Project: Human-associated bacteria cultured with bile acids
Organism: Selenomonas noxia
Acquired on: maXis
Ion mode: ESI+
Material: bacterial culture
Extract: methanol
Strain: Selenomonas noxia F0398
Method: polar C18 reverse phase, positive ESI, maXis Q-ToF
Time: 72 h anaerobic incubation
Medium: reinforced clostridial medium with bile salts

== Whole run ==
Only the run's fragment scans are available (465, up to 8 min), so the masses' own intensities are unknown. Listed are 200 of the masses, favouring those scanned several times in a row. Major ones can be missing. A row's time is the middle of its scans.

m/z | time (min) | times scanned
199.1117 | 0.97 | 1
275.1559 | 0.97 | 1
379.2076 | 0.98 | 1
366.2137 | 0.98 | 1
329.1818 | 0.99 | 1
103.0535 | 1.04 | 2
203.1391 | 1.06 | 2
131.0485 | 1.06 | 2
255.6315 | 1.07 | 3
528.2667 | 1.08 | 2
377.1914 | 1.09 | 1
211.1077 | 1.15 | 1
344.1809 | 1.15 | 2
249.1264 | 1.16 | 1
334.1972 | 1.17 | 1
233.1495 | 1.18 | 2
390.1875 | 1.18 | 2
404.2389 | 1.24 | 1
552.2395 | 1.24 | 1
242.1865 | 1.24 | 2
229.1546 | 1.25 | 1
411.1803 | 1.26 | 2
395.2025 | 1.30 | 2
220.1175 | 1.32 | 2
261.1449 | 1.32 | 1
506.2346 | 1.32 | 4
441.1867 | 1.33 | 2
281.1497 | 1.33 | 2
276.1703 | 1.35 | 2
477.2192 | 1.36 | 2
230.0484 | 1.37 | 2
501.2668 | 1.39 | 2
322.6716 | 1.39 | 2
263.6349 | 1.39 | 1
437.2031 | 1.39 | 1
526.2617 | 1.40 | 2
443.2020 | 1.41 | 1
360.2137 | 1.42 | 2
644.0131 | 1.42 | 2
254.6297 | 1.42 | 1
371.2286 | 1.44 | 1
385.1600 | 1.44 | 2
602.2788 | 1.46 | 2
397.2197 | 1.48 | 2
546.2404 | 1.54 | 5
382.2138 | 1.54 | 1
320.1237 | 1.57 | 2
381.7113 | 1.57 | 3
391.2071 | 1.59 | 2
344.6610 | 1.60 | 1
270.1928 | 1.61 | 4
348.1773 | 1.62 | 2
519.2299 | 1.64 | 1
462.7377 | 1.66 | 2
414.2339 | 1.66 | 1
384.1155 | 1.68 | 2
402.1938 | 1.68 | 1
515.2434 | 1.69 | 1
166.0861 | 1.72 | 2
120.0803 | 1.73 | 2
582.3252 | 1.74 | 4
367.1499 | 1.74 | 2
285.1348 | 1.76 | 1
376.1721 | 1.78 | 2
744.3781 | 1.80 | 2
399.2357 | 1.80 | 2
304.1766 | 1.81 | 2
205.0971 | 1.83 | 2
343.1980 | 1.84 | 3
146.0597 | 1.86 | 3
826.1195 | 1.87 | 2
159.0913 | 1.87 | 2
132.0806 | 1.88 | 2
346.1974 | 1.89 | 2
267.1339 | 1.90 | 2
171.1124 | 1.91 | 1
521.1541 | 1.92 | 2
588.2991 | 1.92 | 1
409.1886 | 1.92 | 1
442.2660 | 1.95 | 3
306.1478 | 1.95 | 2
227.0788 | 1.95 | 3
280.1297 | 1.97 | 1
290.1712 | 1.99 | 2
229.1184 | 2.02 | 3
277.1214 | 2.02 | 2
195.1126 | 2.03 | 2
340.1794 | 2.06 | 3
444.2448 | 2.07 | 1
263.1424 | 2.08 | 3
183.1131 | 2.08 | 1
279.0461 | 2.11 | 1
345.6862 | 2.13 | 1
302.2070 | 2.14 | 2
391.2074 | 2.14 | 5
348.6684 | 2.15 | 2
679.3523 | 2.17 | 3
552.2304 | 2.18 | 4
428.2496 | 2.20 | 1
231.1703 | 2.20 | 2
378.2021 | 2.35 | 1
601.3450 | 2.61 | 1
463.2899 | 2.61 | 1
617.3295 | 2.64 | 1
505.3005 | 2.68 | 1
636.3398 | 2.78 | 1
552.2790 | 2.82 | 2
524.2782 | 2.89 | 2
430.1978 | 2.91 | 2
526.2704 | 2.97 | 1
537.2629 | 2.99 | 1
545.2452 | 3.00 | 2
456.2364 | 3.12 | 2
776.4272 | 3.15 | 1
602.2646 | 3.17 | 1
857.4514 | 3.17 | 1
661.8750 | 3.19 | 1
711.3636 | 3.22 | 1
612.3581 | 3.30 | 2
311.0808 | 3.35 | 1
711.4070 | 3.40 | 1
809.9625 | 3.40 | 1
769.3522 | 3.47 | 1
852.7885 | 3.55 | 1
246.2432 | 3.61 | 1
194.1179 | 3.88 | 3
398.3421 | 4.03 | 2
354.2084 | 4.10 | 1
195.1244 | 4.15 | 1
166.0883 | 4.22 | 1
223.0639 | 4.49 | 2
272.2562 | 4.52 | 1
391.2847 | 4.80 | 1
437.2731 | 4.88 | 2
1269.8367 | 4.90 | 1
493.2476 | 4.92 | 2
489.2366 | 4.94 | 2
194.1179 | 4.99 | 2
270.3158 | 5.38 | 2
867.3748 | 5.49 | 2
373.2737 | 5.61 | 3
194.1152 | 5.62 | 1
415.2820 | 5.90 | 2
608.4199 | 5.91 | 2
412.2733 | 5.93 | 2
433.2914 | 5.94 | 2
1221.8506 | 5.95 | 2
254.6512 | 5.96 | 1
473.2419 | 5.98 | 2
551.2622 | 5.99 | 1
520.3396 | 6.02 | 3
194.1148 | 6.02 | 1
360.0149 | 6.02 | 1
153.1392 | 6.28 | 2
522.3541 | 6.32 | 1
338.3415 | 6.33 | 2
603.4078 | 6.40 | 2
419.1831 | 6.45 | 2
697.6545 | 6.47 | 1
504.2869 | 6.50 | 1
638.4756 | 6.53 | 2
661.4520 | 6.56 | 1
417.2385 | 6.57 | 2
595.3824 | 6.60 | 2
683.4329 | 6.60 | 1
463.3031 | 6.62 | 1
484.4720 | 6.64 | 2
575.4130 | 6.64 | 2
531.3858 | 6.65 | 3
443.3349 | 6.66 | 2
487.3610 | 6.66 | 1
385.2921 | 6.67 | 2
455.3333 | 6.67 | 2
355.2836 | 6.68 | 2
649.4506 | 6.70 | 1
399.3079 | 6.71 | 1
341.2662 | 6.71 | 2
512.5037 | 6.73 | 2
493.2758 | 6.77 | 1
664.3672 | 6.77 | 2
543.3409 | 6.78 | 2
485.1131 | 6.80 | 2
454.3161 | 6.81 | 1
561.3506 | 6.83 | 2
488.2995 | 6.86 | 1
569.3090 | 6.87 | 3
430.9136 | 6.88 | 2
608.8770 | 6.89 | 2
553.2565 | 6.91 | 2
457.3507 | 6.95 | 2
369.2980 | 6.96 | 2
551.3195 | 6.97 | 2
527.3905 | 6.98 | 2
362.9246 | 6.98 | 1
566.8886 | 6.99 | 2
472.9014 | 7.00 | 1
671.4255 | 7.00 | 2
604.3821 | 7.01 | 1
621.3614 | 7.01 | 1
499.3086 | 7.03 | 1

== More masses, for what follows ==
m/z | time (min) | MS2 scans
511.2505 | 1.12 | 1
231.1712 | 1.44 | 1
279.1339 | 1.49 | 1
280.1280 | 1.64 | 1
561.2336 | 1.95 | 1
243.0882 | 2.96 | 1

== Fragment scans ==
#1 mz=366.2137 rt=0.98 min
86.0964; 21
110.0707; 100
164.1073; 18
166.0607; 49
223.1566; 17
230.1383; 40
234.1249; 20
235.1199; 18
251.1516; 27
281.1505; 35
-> [M+H]+ of C17H27N5O4; a weak lead is CCC(C)C(N)C(=O)NC(Cc1cnc[nH]1)C(=O)N1CCCC1C(=O)O or something close to it.
Peak assignments: 86.0964 C5H12N+; 110.0707 C5H8N3+; 164.1073 C10H14NO+; 166.0607 C7H8N3O2+; 230.1383 C11H20NO4+; 235.1199 C11H15N4O2+; 281.1505 C14H21N2O4+ (C3H7N3 lost)

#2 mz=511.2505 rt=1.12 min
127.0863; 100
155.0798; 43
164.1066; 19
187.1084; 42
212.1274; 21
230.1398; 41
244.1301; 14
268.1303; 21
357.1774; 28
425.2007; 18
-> [M+H]+ of C22H34N6O8; a weak lead is CC(NC(=O)C1CCCN1C(=O)CNC(=O)C1CC(O)CN1C(=O)C1CCCN1C(=O)CN)C(=O)O or something close to it.
Peak assignments: 127.0863 C6H11N2O+; 155.0798 C5H9N5O+•; 164.1066 C10H14NO+; 187.1084 C8H15N2O3+; 212.1274 C11H18NO3+; 244.1301 C10H18N3O4+; 357.1774 C15H25N4O6+; 425.2007 C19H29N4O7+ (C3H6N2O lost)

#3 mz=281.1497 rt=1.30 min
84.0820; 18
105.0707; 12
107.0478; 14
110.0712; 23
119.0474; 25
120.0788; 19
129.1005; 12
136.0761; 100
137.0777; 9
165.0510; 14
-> [M+H]+ of C14H20N2O4; a weak lead is Tyrosyl-Valine, CC(C)C(NC(=O)C(N)Cc1ccc(O)cc1)C(=O)O or something close to it.
Peak assignments: 105.0707 C8H9+; 136.0761 C8H10NO+
Candidates for C14H20N2O4 [M+H]+, with the chance of each: Tyrosyl-Valine, CC(C)C(NC(=O)C(N)Cc1ccc(O)cc1)C(=O)O (0.06); CCCC(N)C(=O)NC(Cc1ccc(O)cc1)C(=O)O (0.04); CCCC(NC(=O)C(N)Cc1ccc(O)cc1)C(=O)O (in silico) (0.04); Val-Tyr, CC(C)C(N)C(=O)NC(Cc1ccc(O)cc1)C(=O)O (0.04); not listed (0.82)

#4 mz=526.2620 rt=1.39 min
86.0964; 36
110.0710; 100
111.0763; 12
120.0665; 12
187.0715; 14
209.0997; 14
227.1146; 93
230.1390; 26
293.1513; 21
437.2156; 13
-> [M+H]+ of C22H35N7O8; a weak lead is CC(C)CC(NC(=O)CNC(=O)C(N)CCC(=O)O)C(=O)NC(Cc1cnc[nH]1)C(=O)NC(C)C(=O)O or something close to it.
Peak assignments: 86.0964 C5H12N+; 110.0710 C5H8N3+; 227.1146 C9H15N4O3+; 293.1513 C15H21N2O4+
Candidates for C22H35N7O8 [M+H]+, with the chance of each: CC(C)CC(NC(=O)CNC(=O)C(N)CCC(=O)O)C(=O)NC(Cc1cnc[nH]1)C(=O)NC(C)C(=O)O (0.13); not listed (0.87)

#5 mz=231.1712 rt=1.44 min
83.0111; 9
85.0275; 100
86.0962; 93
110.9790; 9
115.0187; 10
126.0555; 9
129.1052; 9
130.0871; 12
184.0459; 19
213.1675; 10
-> [M+H]+ of C11H22N2O3; a weak lead is ValylIsoleucine, CCC(C)C(NC(=O)C(N)C(C)C)C(=O)O or something close to it. This scan alone may not settle the call.
Peak assignments: 85.0275 C4H5O2+; 86.0962 C5H12N+; 126.0555 C6H8NO2+; 130.0871 C6H12NO2+

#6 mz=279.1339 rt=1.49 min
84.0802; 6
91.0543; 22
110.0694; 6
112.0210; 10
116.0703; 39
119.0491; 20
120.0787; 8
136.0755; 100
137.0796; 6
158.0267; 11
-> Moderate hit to tyrosyl-proline, NC(Cc1ccc(O)cc1)C(=O)N1CCCC1C(=O)O; C14H18N2O4 as [M+H]+. The formula is firmer than the structure.
Peak assignments: 84.0802 C5H10N+; 91.0543 C7H7+; 116.0703 C5H10NO2+; 119.0491 C8H7O+; 136.0755 C8H10NO+

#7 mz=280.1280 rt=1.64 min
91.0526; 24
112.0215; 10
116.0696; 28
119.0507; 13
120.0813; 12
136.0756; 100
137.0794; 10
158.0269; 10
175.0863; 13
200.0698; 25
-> [M+H]+ of C13H17N3O4; a weak lead is asparaginyl-phenylalanine, NC(=O)CC(N)C(=O)NC(Cc1ccccc1)C(=O)O or something close to it. Class: Carboxylic acids and derivatives.
Peak assignments: 116.0696 C5H10NO2+; 120.0813 C8H10N+; 136.0756 C8H10NO+; 175.0863 C10H11N2O+; 200.0698 C12H10NO2+

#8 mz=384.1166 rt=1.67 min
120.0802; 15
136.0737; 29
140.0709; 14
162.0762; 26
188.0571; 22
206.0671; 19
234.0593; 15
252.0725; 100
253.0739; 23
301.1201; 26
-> [M+H]+ of C14H17N5O8; best candidate, uncertain: S-N6-succinyladenosine, O=C(O)CC(Nc1ncnc2c1ncn2C1OC(CO)C(O)C1O)C(=O)O.
Peak assignments: 120.0802 C8H10N+; 140.0709 C7H10NO2+; 162.0762 C6H12NO4+; 188.0571 C8H6N5O+; 206.0671 C8H8N5O2+; 234.0593 C6H10N4O6+•; 252.0725 C9H10N5O4+
Candidates for C14H17N5O8 [M+H]+, with the chance of each: S-N6-succinyladenosine, O=C(O)CC(Nc1ncnc2c1ncn2C1OC(CO)C(O)C1O)C(=O)O (0.66); not listed (0.34)

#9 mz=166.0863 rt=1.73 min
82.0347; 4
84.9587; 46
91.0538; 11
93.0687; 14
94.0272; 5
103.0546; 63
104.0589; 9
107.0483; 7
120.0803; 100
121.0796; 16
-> [M+H]+ of C9H11NO2, probably Phenylalanine, NC(Cc1ccccc1)C(=O)O.
Peak assignments: 91.0538 C7H7+ benzyl/tropylium; 103.0546 C8H7+ (CH5NO2 lost); 107.0483 C7H7O+ (C2H5NO lost); 120.0803 C8H10N+ phenylalanine immonium
Candidates for C9H11NO2 [M+H]+, with the chance of each: Phenylalanine, NC(Cc1ccccc1)C(=O)O (0.88); not listed (0.12)

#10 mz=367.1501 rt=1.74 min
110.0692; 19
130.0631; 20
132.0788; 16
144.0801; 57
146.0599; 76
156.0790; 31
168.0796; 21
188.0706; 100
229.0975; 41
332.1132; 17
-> Level 3: C17H22N2O7 | [M+H]+ | 1-beta-D-Glucopyranosyl-L-tryptophan or isomer | NC(Cc1cn(C2OC(CO)C(O)C(O)C2O)c2ccccc12)C(=O)O.
Peak assignments: 144.0801 C10H10N+; 146.0599 C9H8NO+; 188.0706 C11H10NO2+; 229.0975 C13H13N2O2+; 332.1132 C17H18NO6+ (H2O + NH3 lost)

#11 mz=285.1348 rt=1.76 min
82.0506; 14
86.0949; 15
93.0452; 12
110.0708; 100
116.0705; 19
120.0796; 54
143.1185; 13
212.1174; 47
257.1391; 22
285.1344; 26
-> [M+H]+ of C15H16N4O2; a weak lead is CYCLO(-HIS-PHE), O=C1NC(Cc2cnc[nH]2)C(=O)NC1Cc1ccccc1 or something close to it.
Peak assignments: 93.0452 C5H5N2+; 110.0708 C5H8N3+; 116.0705 C5H10NO2+; 212.1174 C13H14N3+ (C2H3NO2 lost); 257.1391 C14H17N4O+ (CO lost); 285.1344 C15H17N4O2+ (precursor)

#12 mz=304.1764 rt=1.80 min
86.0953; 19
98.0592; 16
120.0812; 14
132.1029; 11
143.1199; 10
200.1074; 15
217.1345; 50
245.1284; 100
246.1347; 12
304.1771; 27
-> [M+H]+ of C15H21N5O2; probably N=C(N)NCCCC1NC(=O)C(Cc2ccccc2)NC1=O or a near isomer. Class: Carboxylic acids and derivatives.
Peak assignments: 98.0592 C5H8NO+; 120.0812 C8H10N+; 200.1074 C13H14NO+; 217.1345 C13H17N2O+ (C2H5N3O lost); 245.1284 C14H17N2O2+ (CH5N3 lost); 304.1771 C15H22N5O2+ (precursor)

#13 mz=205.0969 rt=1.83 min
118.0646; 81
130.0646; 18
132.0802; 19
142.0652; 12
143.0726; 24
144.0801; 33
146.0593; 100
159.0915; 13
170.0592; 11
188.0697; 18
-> Putatively Tryptophan (C11H12N2O2, [M+H]+): NC(Cc1c[nH]c2ccccc12)C(=O)O.
Peak assignments: 118.0646 C8H8N+ from *c1c[nH]c2ccccc12; 130.0646 C9H8N+ indolylmethyl (quinolinium); 132.0802 C9H10N+ from *Cc1c[nH]c2ccccc12; 142.0652 C10H8N+ (CH5NO2 lost); 143.0726 C10H9N+•; 144.0801 C10H10N+ (CH3NO2 lost); 146.0593 C9H8NO+ (C2H5NO lost); 159.0915 C10H11N2+ tryptophan immonium; 170.0592 C11H8NO+ (H2O + NH3 lost); 188.0697 C11H10NO2+ (NH3 lost)

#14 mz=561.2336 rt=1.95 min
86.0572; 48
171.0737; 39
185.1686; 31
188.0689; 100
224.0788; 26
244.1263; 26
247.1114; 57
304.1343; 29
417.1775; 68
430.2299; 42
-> [M+NH4]+ of C23H34N3O10P; a weak lead is phosphoramidon, CC(C)CC(NP(=O)(O)OC1OC(C)C(O)C(O)C1O)C(=O)NC(Cc1c[nH]c2ccccc12)C(=O)O or something close to it. This scan alone may not settle the call.
Peak assignments: 188.0689 C4H15NO5P+; 224.0788 C6H15N3O4P+
Candidates for C23H34N3O10P [M+NH4]+, with the chance of each: phosphoramidon, CC(C)CC(NP(=O)(O)OC1OC(C)C(O)C(O)C1O)C(=O)NC(Cc1c[nH]c2ccccc12)C(=O)O (0.30); not listed (0.70)

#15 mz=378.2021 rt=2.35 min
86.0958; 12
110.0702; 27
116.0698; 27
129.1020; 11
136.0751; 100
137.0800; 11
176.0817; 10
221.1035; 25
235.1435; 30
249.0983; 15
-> [M+H]+ of C19H27N3O5; a weak lead is Tyr-Val-Pro, CC(C)C(NC(=O)C(N)Cc1ccc(O)cc1)C(=O)N1CCCC1C(=O)O or something close to it.
Peak assignments: 86.0958 C5H12N+; 116.0698 C5H10NO2+; 129.1020 C6H13N2O+; 136.0751 C8H10NO+; 176.0817 C9H10N3O+; 221.1035 C12H15NO3+•; 235.1435 C13H19N2O2+; 249.0983 C13H15NO4+•

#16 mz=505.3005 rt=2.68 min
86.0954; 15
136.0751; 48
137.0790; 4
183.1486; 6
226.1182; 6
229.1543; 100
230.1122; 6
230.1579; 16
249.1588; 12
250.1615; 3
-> [M+H]+ of C26H40N4O6; a weak lead is CCC(C)C(NC(=O)C1CCCN1C(=O)C(NC(=O)C(N)Cc1ccc(O)cc1)C(C)CC)C(=O)O or something close to it.
Peak assignments: 136.0751 C8H10NO+; 183.1486 C10H19N2O+; 226.1182 C10H16N3O3+; 229.1543 C11H21N2O3+; 230.1122 C9H16N3O4+; 249.1588 C14H21N2O2+
Candidates for C26H40N4O6 [M+H]+, with the chance of each: CCC(C)C(NC(=O)C1CCCN1C(=O)C(NC(=O)C(N)Cc1ccc(O)cc1)C(C)CC)C(=O)O (0.38); CCC(C)C(NC(=O)C1CCCN1C(=O)C(CC(C)C)NC(=O)C(N)Cc1ccc(O)cc1)C(=O)O (in silico) (0.03); CCC(C)C(NC(=O)C(N)Cc1ccc(O)cc1)C(=O)N1CCCC1C(=O)NC(CC(C)C)C(=O)O (in silico) (0.03); not listed (0.56)

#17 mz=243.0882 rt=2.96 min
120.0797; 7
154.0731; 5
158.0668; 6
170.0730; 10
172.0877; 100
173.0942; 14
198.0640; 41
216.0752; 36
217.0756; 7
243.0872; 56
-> [M+H]+ of C12H10N4O2, probably lumichrome, Cc1cc2nc3[nH]c(=O)[nH]c(=O)c3nc2cc1C. This scan alone may not settle the call.
Peak assignments: 172.0877 C10H10N3+ (C2HNO2 lost); 173.0942 C10H11N3+•; 243.0872 C12H11N4O2+ (precursor)
Candidates for C12H10N4O2 [M+H]+, with the chance of each: lumichrome, Cc1cc2nc3[nH]c(=O)[nH]c(=O)c3nc2cc1C (0.83); not listed (0.17)

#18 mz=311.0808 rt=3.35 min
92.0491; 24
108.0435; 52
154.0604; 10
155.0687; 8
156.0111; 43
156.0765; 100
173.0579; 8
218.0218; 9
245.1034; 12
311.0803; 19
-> [M+H]+ of C12H14N4O4S, probably Sulfadimethoxine, COc1cc(NS(=O)(=O)c2ccc(N)cc2)nc(OC)n1.
Peak assignments: 92.0491 C6H6N+ from *c1ccc(N)cc1; 108.0435 C6H6NO+; 154.0604 C6H8N3O2+ from *Nc1cc(OC)nc(OC)n1; 156.0111 C6H6NO2S+ from *S(=O)(=O)c1ccc(N)cc1; 156.0765 C6H10N3O2+ from *Nc1cc(OC)nc(OC)n1; 218.0218 C6H8N3O4S+ from *S(=O)(=O)Nc1cc(OC)nc(OC)n1; 245.1034 C12H13N4O2+ (H2O2S lost); 311.0803 C12H15N4O4S+ (precursor)
Candidates for C12H14N4O4S [M+H]+, with the chance of each: Sulfadimethoxine, COc1cc(NS(=O)(=O)c2ccc(N)cc2)nc(OC)n1 (0.79); sulphamoprine, COc1cc(OC)nc(NS(=O)(=O)c2ccc(N)cc2)n1 (0.09); Sulfadoxine, COc1ncnc(NS(=O)(=O)c2ccc(N)cc2)c1OC (0.05); not listed (0.07)

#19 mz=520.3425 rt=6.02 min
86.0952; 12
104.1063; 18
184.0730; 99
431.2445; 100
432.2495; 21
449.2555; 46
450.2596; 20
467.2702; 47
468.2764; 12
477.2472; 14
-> [M+H]+ of LPC 18:2, C26H50NO7P (rule-based lipid annotation).
Peak assignments: 104.1063 C5H14NO+; 184.0730 C5H15NO4P+; 431.2445 C21H38NO6P+•

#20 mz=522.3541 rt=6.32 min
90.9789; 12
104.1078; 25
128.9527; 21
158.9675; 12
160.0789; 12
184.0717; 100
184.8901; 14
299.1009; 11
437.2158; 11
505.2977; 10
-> LPC 18:1, C26H52NO7P, [M+H]+; lysophosphatidylcholine by its class-specific fragments.
Peak assignments: 104.1078 C5H14NO+

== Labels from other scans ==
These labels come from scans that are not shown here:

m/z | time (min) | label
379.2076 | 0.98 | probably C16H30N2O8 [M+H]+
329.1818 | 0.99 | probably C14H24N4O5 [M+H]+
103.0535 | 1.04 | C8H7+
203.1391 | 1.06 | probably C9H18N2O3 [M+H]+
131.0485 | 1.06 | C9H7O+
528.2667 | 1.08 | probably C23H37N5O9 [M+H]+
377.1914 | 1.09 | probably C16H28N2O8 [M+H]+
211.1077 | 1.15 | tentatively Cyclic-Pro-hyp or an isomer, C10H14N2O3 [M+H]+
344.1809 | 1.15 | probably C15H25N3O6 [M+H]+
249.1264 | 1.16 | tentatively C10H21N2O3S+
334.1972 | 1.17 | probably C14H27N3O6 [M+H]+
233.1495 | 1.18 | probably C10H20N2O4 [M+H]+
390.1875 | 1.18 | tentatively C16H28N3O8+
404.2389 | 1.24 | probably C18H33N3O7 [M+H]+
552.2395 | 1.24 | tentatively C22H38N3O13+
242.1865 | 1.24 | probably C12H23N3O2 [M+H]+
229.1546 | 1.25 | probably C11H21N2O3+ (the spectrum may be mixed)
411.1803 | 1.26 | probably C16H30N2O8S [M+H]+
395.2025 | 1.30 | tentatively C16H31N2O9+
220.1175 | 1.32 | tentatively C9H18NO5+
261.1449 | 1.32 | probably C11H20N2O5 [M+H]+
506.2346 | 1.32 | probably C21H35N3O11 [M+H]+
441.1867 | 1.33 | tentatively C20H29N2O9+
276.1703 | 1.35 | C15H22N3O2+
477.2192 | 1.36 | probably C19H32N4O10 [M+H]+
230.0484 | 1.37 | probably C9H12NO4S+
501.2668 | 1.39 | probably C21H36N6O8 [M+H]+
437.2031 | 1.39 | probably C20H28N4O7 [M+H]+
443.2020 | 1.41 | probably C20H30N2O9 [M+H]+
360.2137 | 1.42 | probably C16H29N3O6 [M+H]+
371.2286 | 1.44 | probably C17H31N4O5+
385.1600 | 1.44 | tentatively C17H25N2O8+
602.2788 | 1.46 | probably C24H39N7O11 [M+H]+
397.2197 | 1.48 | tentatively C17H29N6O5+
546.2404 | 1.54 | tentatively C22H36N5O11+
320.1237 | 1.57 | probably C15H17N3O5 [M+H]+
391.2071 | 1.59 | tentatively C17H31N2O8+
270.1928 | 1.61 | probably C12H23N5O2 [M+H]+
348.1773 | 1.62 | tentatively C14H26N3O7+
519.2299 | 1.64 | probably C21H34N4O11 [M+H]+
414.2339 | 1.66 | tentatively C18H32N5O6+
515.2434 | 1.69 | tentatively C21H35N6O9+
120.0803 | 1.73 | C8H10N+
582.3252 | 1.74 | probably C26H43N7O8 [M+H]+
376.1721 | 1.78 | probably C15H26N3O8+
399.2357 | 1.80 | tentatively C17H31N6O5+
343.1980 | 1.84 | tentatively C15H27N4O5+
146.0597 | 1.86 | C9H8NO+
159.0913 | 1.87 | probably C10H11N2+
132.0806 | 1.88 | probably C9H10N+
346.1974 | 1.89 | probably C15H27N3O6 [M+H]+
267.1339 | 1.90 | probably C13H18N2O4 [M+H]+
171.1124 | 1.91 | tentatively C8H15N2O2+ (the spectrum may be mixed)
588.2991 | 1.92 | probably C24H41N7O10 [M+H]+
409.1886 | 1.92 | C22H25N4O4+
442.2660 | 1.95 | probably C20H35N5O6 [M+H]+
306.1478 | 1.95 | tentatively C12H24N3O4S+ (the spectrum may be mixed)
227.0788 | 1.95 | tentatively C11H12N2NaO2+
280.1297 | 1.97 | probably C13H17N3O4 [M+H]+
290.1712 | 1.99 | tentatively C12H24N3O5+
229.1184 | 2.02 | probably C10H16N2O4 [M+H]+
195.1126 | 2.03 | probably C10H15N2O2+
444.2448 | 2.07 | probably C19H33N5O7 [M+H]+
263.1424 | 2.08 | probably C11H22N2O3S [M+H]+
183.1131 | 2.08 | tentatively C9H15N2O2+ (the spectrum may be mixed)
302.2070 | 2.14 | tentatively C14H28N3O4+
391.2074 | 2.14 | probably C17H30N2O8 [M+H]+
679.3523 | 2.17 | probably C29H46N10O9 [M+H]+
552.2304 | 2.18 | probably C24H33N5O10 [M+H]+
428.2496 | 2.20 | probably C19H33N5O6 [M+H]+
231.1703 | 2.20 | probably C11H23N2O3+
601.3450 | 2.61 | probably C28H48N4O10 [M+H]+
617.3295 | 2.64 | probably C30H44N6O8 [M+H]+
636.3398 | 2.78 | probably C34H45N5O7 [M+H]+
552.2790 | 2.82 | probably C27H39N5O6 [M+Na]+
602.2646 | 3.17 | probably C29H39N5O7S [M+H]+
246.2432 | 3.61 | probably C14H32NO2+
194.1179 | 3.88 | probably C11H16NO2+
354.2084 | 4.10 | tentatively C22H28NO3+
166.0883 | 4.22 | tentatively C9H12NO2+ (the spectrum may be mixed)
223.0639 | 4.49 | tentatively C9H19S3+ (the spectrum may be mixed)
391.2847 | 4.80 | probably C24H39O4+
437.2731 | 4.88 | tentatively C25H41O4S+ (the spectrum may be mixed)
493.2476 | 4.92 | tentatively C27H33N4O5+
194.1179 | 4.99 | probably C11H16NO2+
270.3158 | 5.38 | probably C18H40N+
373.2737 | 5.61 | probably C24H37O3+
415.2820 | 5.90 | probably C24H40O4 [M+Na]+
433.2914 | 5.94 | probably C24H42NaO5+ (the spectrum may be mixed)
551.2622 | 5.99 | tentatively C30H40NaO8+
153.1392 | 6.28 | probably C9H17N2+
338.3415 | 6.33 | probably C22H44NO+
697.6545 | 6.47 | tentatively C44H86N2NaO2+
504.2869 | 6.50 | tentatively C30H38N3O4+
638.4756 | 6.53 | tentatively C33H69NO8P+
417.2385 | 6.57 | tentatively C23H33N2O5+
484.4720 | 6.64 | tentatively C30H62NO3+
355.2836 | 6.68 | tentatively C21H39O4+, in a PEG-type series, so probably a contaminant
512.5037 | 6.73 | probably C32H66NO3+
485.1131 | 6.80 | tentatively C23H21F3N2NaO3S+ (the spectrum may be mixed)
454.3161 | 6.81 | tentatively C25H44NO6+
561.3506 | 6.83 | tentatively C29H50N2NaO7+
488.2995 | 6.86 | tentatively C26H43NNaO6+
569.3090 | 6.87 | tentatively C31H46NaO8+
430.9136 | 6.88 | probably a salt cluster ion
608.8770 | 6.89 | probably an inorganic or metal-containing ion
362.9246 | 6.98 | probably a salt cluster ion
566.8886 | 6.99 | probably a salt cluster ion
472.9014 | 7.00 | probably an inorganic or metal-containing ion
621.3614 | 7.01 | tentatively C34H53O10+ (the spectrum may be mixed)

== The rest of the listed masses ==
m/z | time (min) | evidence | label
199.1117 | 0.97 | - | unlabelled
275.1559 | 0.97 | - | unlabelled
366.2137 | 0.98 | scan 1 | tentatively CCC(C)C(N)C(=O)NC(Cc1cnc[nH]1)C(=O)N1CCCC1C(=O)O or an isomer, C17H27N5O4 [M+H]+
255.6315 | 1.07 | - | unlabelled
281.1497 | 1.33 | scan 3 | tentatively Tyrosyl-Valine or an isomer, C14H20N2O4 [M+H]+
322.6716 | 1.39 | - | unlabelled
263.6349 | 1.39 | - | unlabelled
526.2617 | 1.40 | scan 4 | tentatively CC(C)CC(NC(=O)CNC(=O)C(N)CCC(=O)O)C(=O)NC(Cc1cnc[nH]1)C(=O)NC(C)C(=O)O or an isomer, C22H35N7O8 [M+H]+
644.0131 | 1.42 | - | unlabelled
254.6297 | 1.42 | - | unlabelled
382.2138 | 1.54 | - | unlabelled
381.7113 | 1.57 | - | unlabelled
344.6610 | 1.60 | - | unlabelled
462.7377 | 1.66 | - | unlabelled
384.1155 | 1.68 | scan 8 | tentatively S-N6-succinyladenosine, C14H17N5O8 [M+H]+
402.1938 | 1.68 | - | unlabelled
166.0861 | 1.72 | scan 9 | likely Phenylalanine, C9H11NO2 [M+H]+
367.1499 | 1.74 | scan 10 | tentatively 1-beta-D-Glucopyranosyl-L-tryptophan or an isomer, C17H22N2O7 [M+H]+
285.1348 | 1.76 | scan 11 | tentatively CYCLO(-HIS-PHE) or an isomer, C15H16N4O2 [M+H]+
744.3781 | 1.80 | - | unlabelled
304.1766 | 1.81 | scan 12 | likely N=C(N)NCCCC1NC(=O)C(Cc2ccccc2)NC1=O or an isomer, C15H21N5O2 [M+H]+
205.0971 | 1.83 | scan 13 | putatively Tryptophan, C11H12N2O2 [M+H]+
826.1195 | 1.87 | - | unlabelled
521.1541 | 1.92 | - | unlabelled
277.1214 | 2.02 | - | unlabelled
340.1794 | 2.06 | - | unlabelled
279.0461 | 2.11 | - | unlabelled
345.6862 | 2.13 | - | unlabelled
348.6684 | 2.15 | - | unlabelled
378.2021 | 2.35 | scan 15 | tentatively Tyr-Val-Pro or an isomer, C19H27N3O5 [M+H]+
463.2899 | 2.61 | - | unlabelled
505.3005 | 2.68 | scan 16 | tentatively CCC(C)C(NC(=O)C1CCCN1C(=O)C(NC(=O)C(N)Cc1ccc(O)cc1)C(C)CC)C(=O)O or an isomer, C26H40N4O6 [M+H]+
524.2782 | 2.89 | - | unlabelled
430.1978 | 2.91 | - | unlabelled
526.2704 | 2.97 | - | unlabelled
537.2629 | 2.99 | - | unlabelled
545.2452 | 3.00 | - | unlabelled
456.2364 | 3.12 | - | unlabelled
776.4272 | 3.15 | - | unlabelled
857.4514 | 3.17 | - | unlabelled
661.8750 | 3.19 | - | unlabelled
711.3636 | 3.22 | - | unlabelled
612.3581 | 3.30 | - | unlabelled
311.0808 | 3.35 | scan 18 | likely Sulfadimethoxine, C12H14N4O4S [M+H]+, often an added standard
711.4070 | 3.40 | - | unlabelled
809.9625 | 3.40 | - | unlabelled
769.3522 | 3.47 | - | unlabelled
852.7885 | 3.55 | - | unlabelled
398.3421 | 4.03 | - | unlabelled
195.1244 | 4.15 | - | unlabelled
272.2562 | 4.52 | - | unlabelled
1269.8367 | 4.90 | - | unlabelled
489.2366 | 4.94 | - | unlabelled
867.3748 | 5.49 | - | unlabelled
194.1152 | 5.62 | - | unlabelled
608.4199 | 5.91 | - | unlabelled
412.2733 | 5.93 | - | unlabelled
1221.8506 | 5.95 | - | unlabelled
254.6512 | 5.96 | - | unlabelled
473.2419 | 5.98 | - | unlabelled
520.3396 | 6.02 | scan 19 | LPC 18:2, C26H50NO7P [M+H]+
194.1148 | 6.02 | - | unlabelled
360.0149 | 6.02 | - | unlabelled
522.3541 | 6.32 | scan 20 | LPC 18:1, C26H52NO7P [M+H]+
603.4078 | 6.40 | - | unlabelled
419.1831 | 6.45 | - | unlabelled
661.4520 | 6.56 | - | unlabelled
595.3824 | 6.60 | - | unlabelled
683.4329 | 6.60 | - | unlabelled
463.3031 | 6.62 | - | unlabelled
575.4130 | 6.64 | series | probably an ethoxylated polymer, in a series with steps of C2H4O
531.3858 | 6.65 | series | probably an ethoxylated polymer, in a series with steps of C2H4O
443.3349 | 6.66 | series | probably an ethoxylated polymer, in a series with steps of C2H4O
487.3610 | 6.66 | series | probably an ethoxylated polymer, in a series with steps of C2H4O
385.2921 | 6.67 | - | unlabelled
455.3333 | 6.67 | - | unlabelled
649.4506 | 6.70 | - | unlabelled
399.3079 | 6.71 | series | probably an ethoxylated polymer, in a series with steps of C2H4O
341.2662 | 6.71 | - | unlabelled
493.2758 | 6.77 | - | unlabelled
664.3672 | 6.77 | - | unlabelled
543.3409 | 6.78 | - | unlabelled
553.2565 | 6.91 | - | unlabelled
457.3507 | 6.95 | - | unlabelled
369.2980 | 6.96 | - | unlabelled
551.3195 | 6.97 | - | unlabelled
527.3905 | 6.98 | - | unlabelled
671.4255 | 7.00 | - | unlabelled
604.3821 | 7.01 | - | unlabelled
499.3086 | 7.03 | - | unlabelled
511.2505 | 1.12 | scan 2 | tentatively CC(NC(=O)C1CCCN1C(=O)CNC(=O)C1CC(O)CN1C(=O)C1CCCN1C(=O)CN)C(=O)O or an isomer, C22H34N6O8 [M+H]+
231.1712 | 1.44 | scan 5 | tentatively ValylIsoleucine or an isomer, C11H22N2O3 [M+H]+
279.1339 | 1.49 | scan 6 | tentatively tyrosyl-proline or an isomer, C14H18N2O4 [M+H]+
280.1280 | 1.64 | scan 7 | tentatively asparaginyl-phenylalanine or an isomer, C13H17N3O4 [M+H]+
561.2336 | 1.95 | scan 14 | tentatively phosphoramidon or an isomer, C23H34N3O10P [M+NH4]+
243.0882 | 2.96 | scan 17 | likely lumichrome, C12H10N4O2 [M+H]+

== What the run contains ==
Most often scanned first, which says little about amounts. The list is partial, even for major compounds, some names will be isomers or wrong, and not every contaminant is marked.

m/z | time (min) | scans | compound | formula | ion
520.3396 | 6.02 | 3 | LPC 18:2 | C26H50NO7P | [M+H]+
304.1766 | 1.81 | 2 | likely N=C(N)NCCCC1NC(=O)C(Cc2ccccc2)NC1=O or an isomer | C15H21N5O2 | [M+H]+
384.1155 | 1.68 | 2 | tentatively S-N6-succinyladenosine | C14H17N5O8 | [M+H]+
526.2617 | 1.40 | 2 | tentatively CC(C)CC(NC(=O)CNC(=O)C(N)CCC(=O)O)C(=O)NC(Cc1cnc[nH]1)C(=O)NC(C)C(=O)O or an isomer | C22H35N7O8 | [M+H]+
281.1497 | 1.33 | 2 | tentatively Tyrosyl-Valine or an isomer | C14H20N2O4 | [M+H]+
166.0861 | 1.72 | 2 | likely Phenylalanine | C9H11NO2 | [M+H]+
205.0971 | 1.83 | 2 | putatively Tryptophan | C11H12N2O2 | [M+H]+
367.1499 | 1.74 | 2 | tentatively 1-beta-D-Glucopyranosyl-L-tryptophan or an isomer | C17H22N2O7 | [M+H]+
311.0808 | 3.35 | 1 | likely Sulfadimethoxine, often an added standard | C12H14N4O4S | [M+H]+
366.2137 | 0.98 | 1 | tentatively CCC(C)C(N)C(=O)NC(Cc1cnc[nH]1)C(=O)N1CCCC1C(=O)O or an isomer | C17H27N5O4 | [M+H]+
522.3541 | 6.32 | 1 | LPC 18:1 | C26H52NO7P | [M+H]+
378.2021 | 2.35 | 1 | tentatively Tyr-Val-Pro or an isomer | C19H27N3O5 | [M+H]+
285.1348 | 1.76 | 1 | tentatively CYCLO(-HIS-PHE) or an isomer | C15H16N4O2 | [M+H]+
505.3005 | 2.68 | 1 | tentatively CCC(C)C(NC(=O)C1CCCN1C(=O)C(NC(=O)C(N)Cc1ccc(O)cc1)C(C)CC)C(=O)O or an isomer | C26H40N4O6 | [M+H]+
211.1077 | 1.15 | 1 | tentatively Cyclic-Pro-hyp or an isomer | C10H14N2O3 | [M+H]+
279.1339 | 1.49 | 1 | tentatively tyrosyl-proline or an isomer | C14H18N2O4 | [M+H]+
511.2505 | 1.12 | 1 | tentatively CC(NC(=O)C1CCCN1C(=O)CNC(=O)C1CC(O)CN1C(=O)C1CCCN1C(=O)CN)C(=O)O or an isomer | C22H34N6O8 | [M+H]+
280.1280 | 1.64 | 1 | tentatively asparaginyl-phenylalanine or an isomer | C13H17N3O4 | [M+H]+
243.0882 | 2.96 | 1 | likely lumichrome | C12H10N4O2 | [M+H]+
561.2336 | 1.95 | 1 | tentatively phosphoramidon or an isomer | C23H34N3O10P | [M+NH4]+
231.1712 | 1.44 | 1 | tentatively ValylIsoleucine or an isomer | C11H22N2O3 | [M+H]+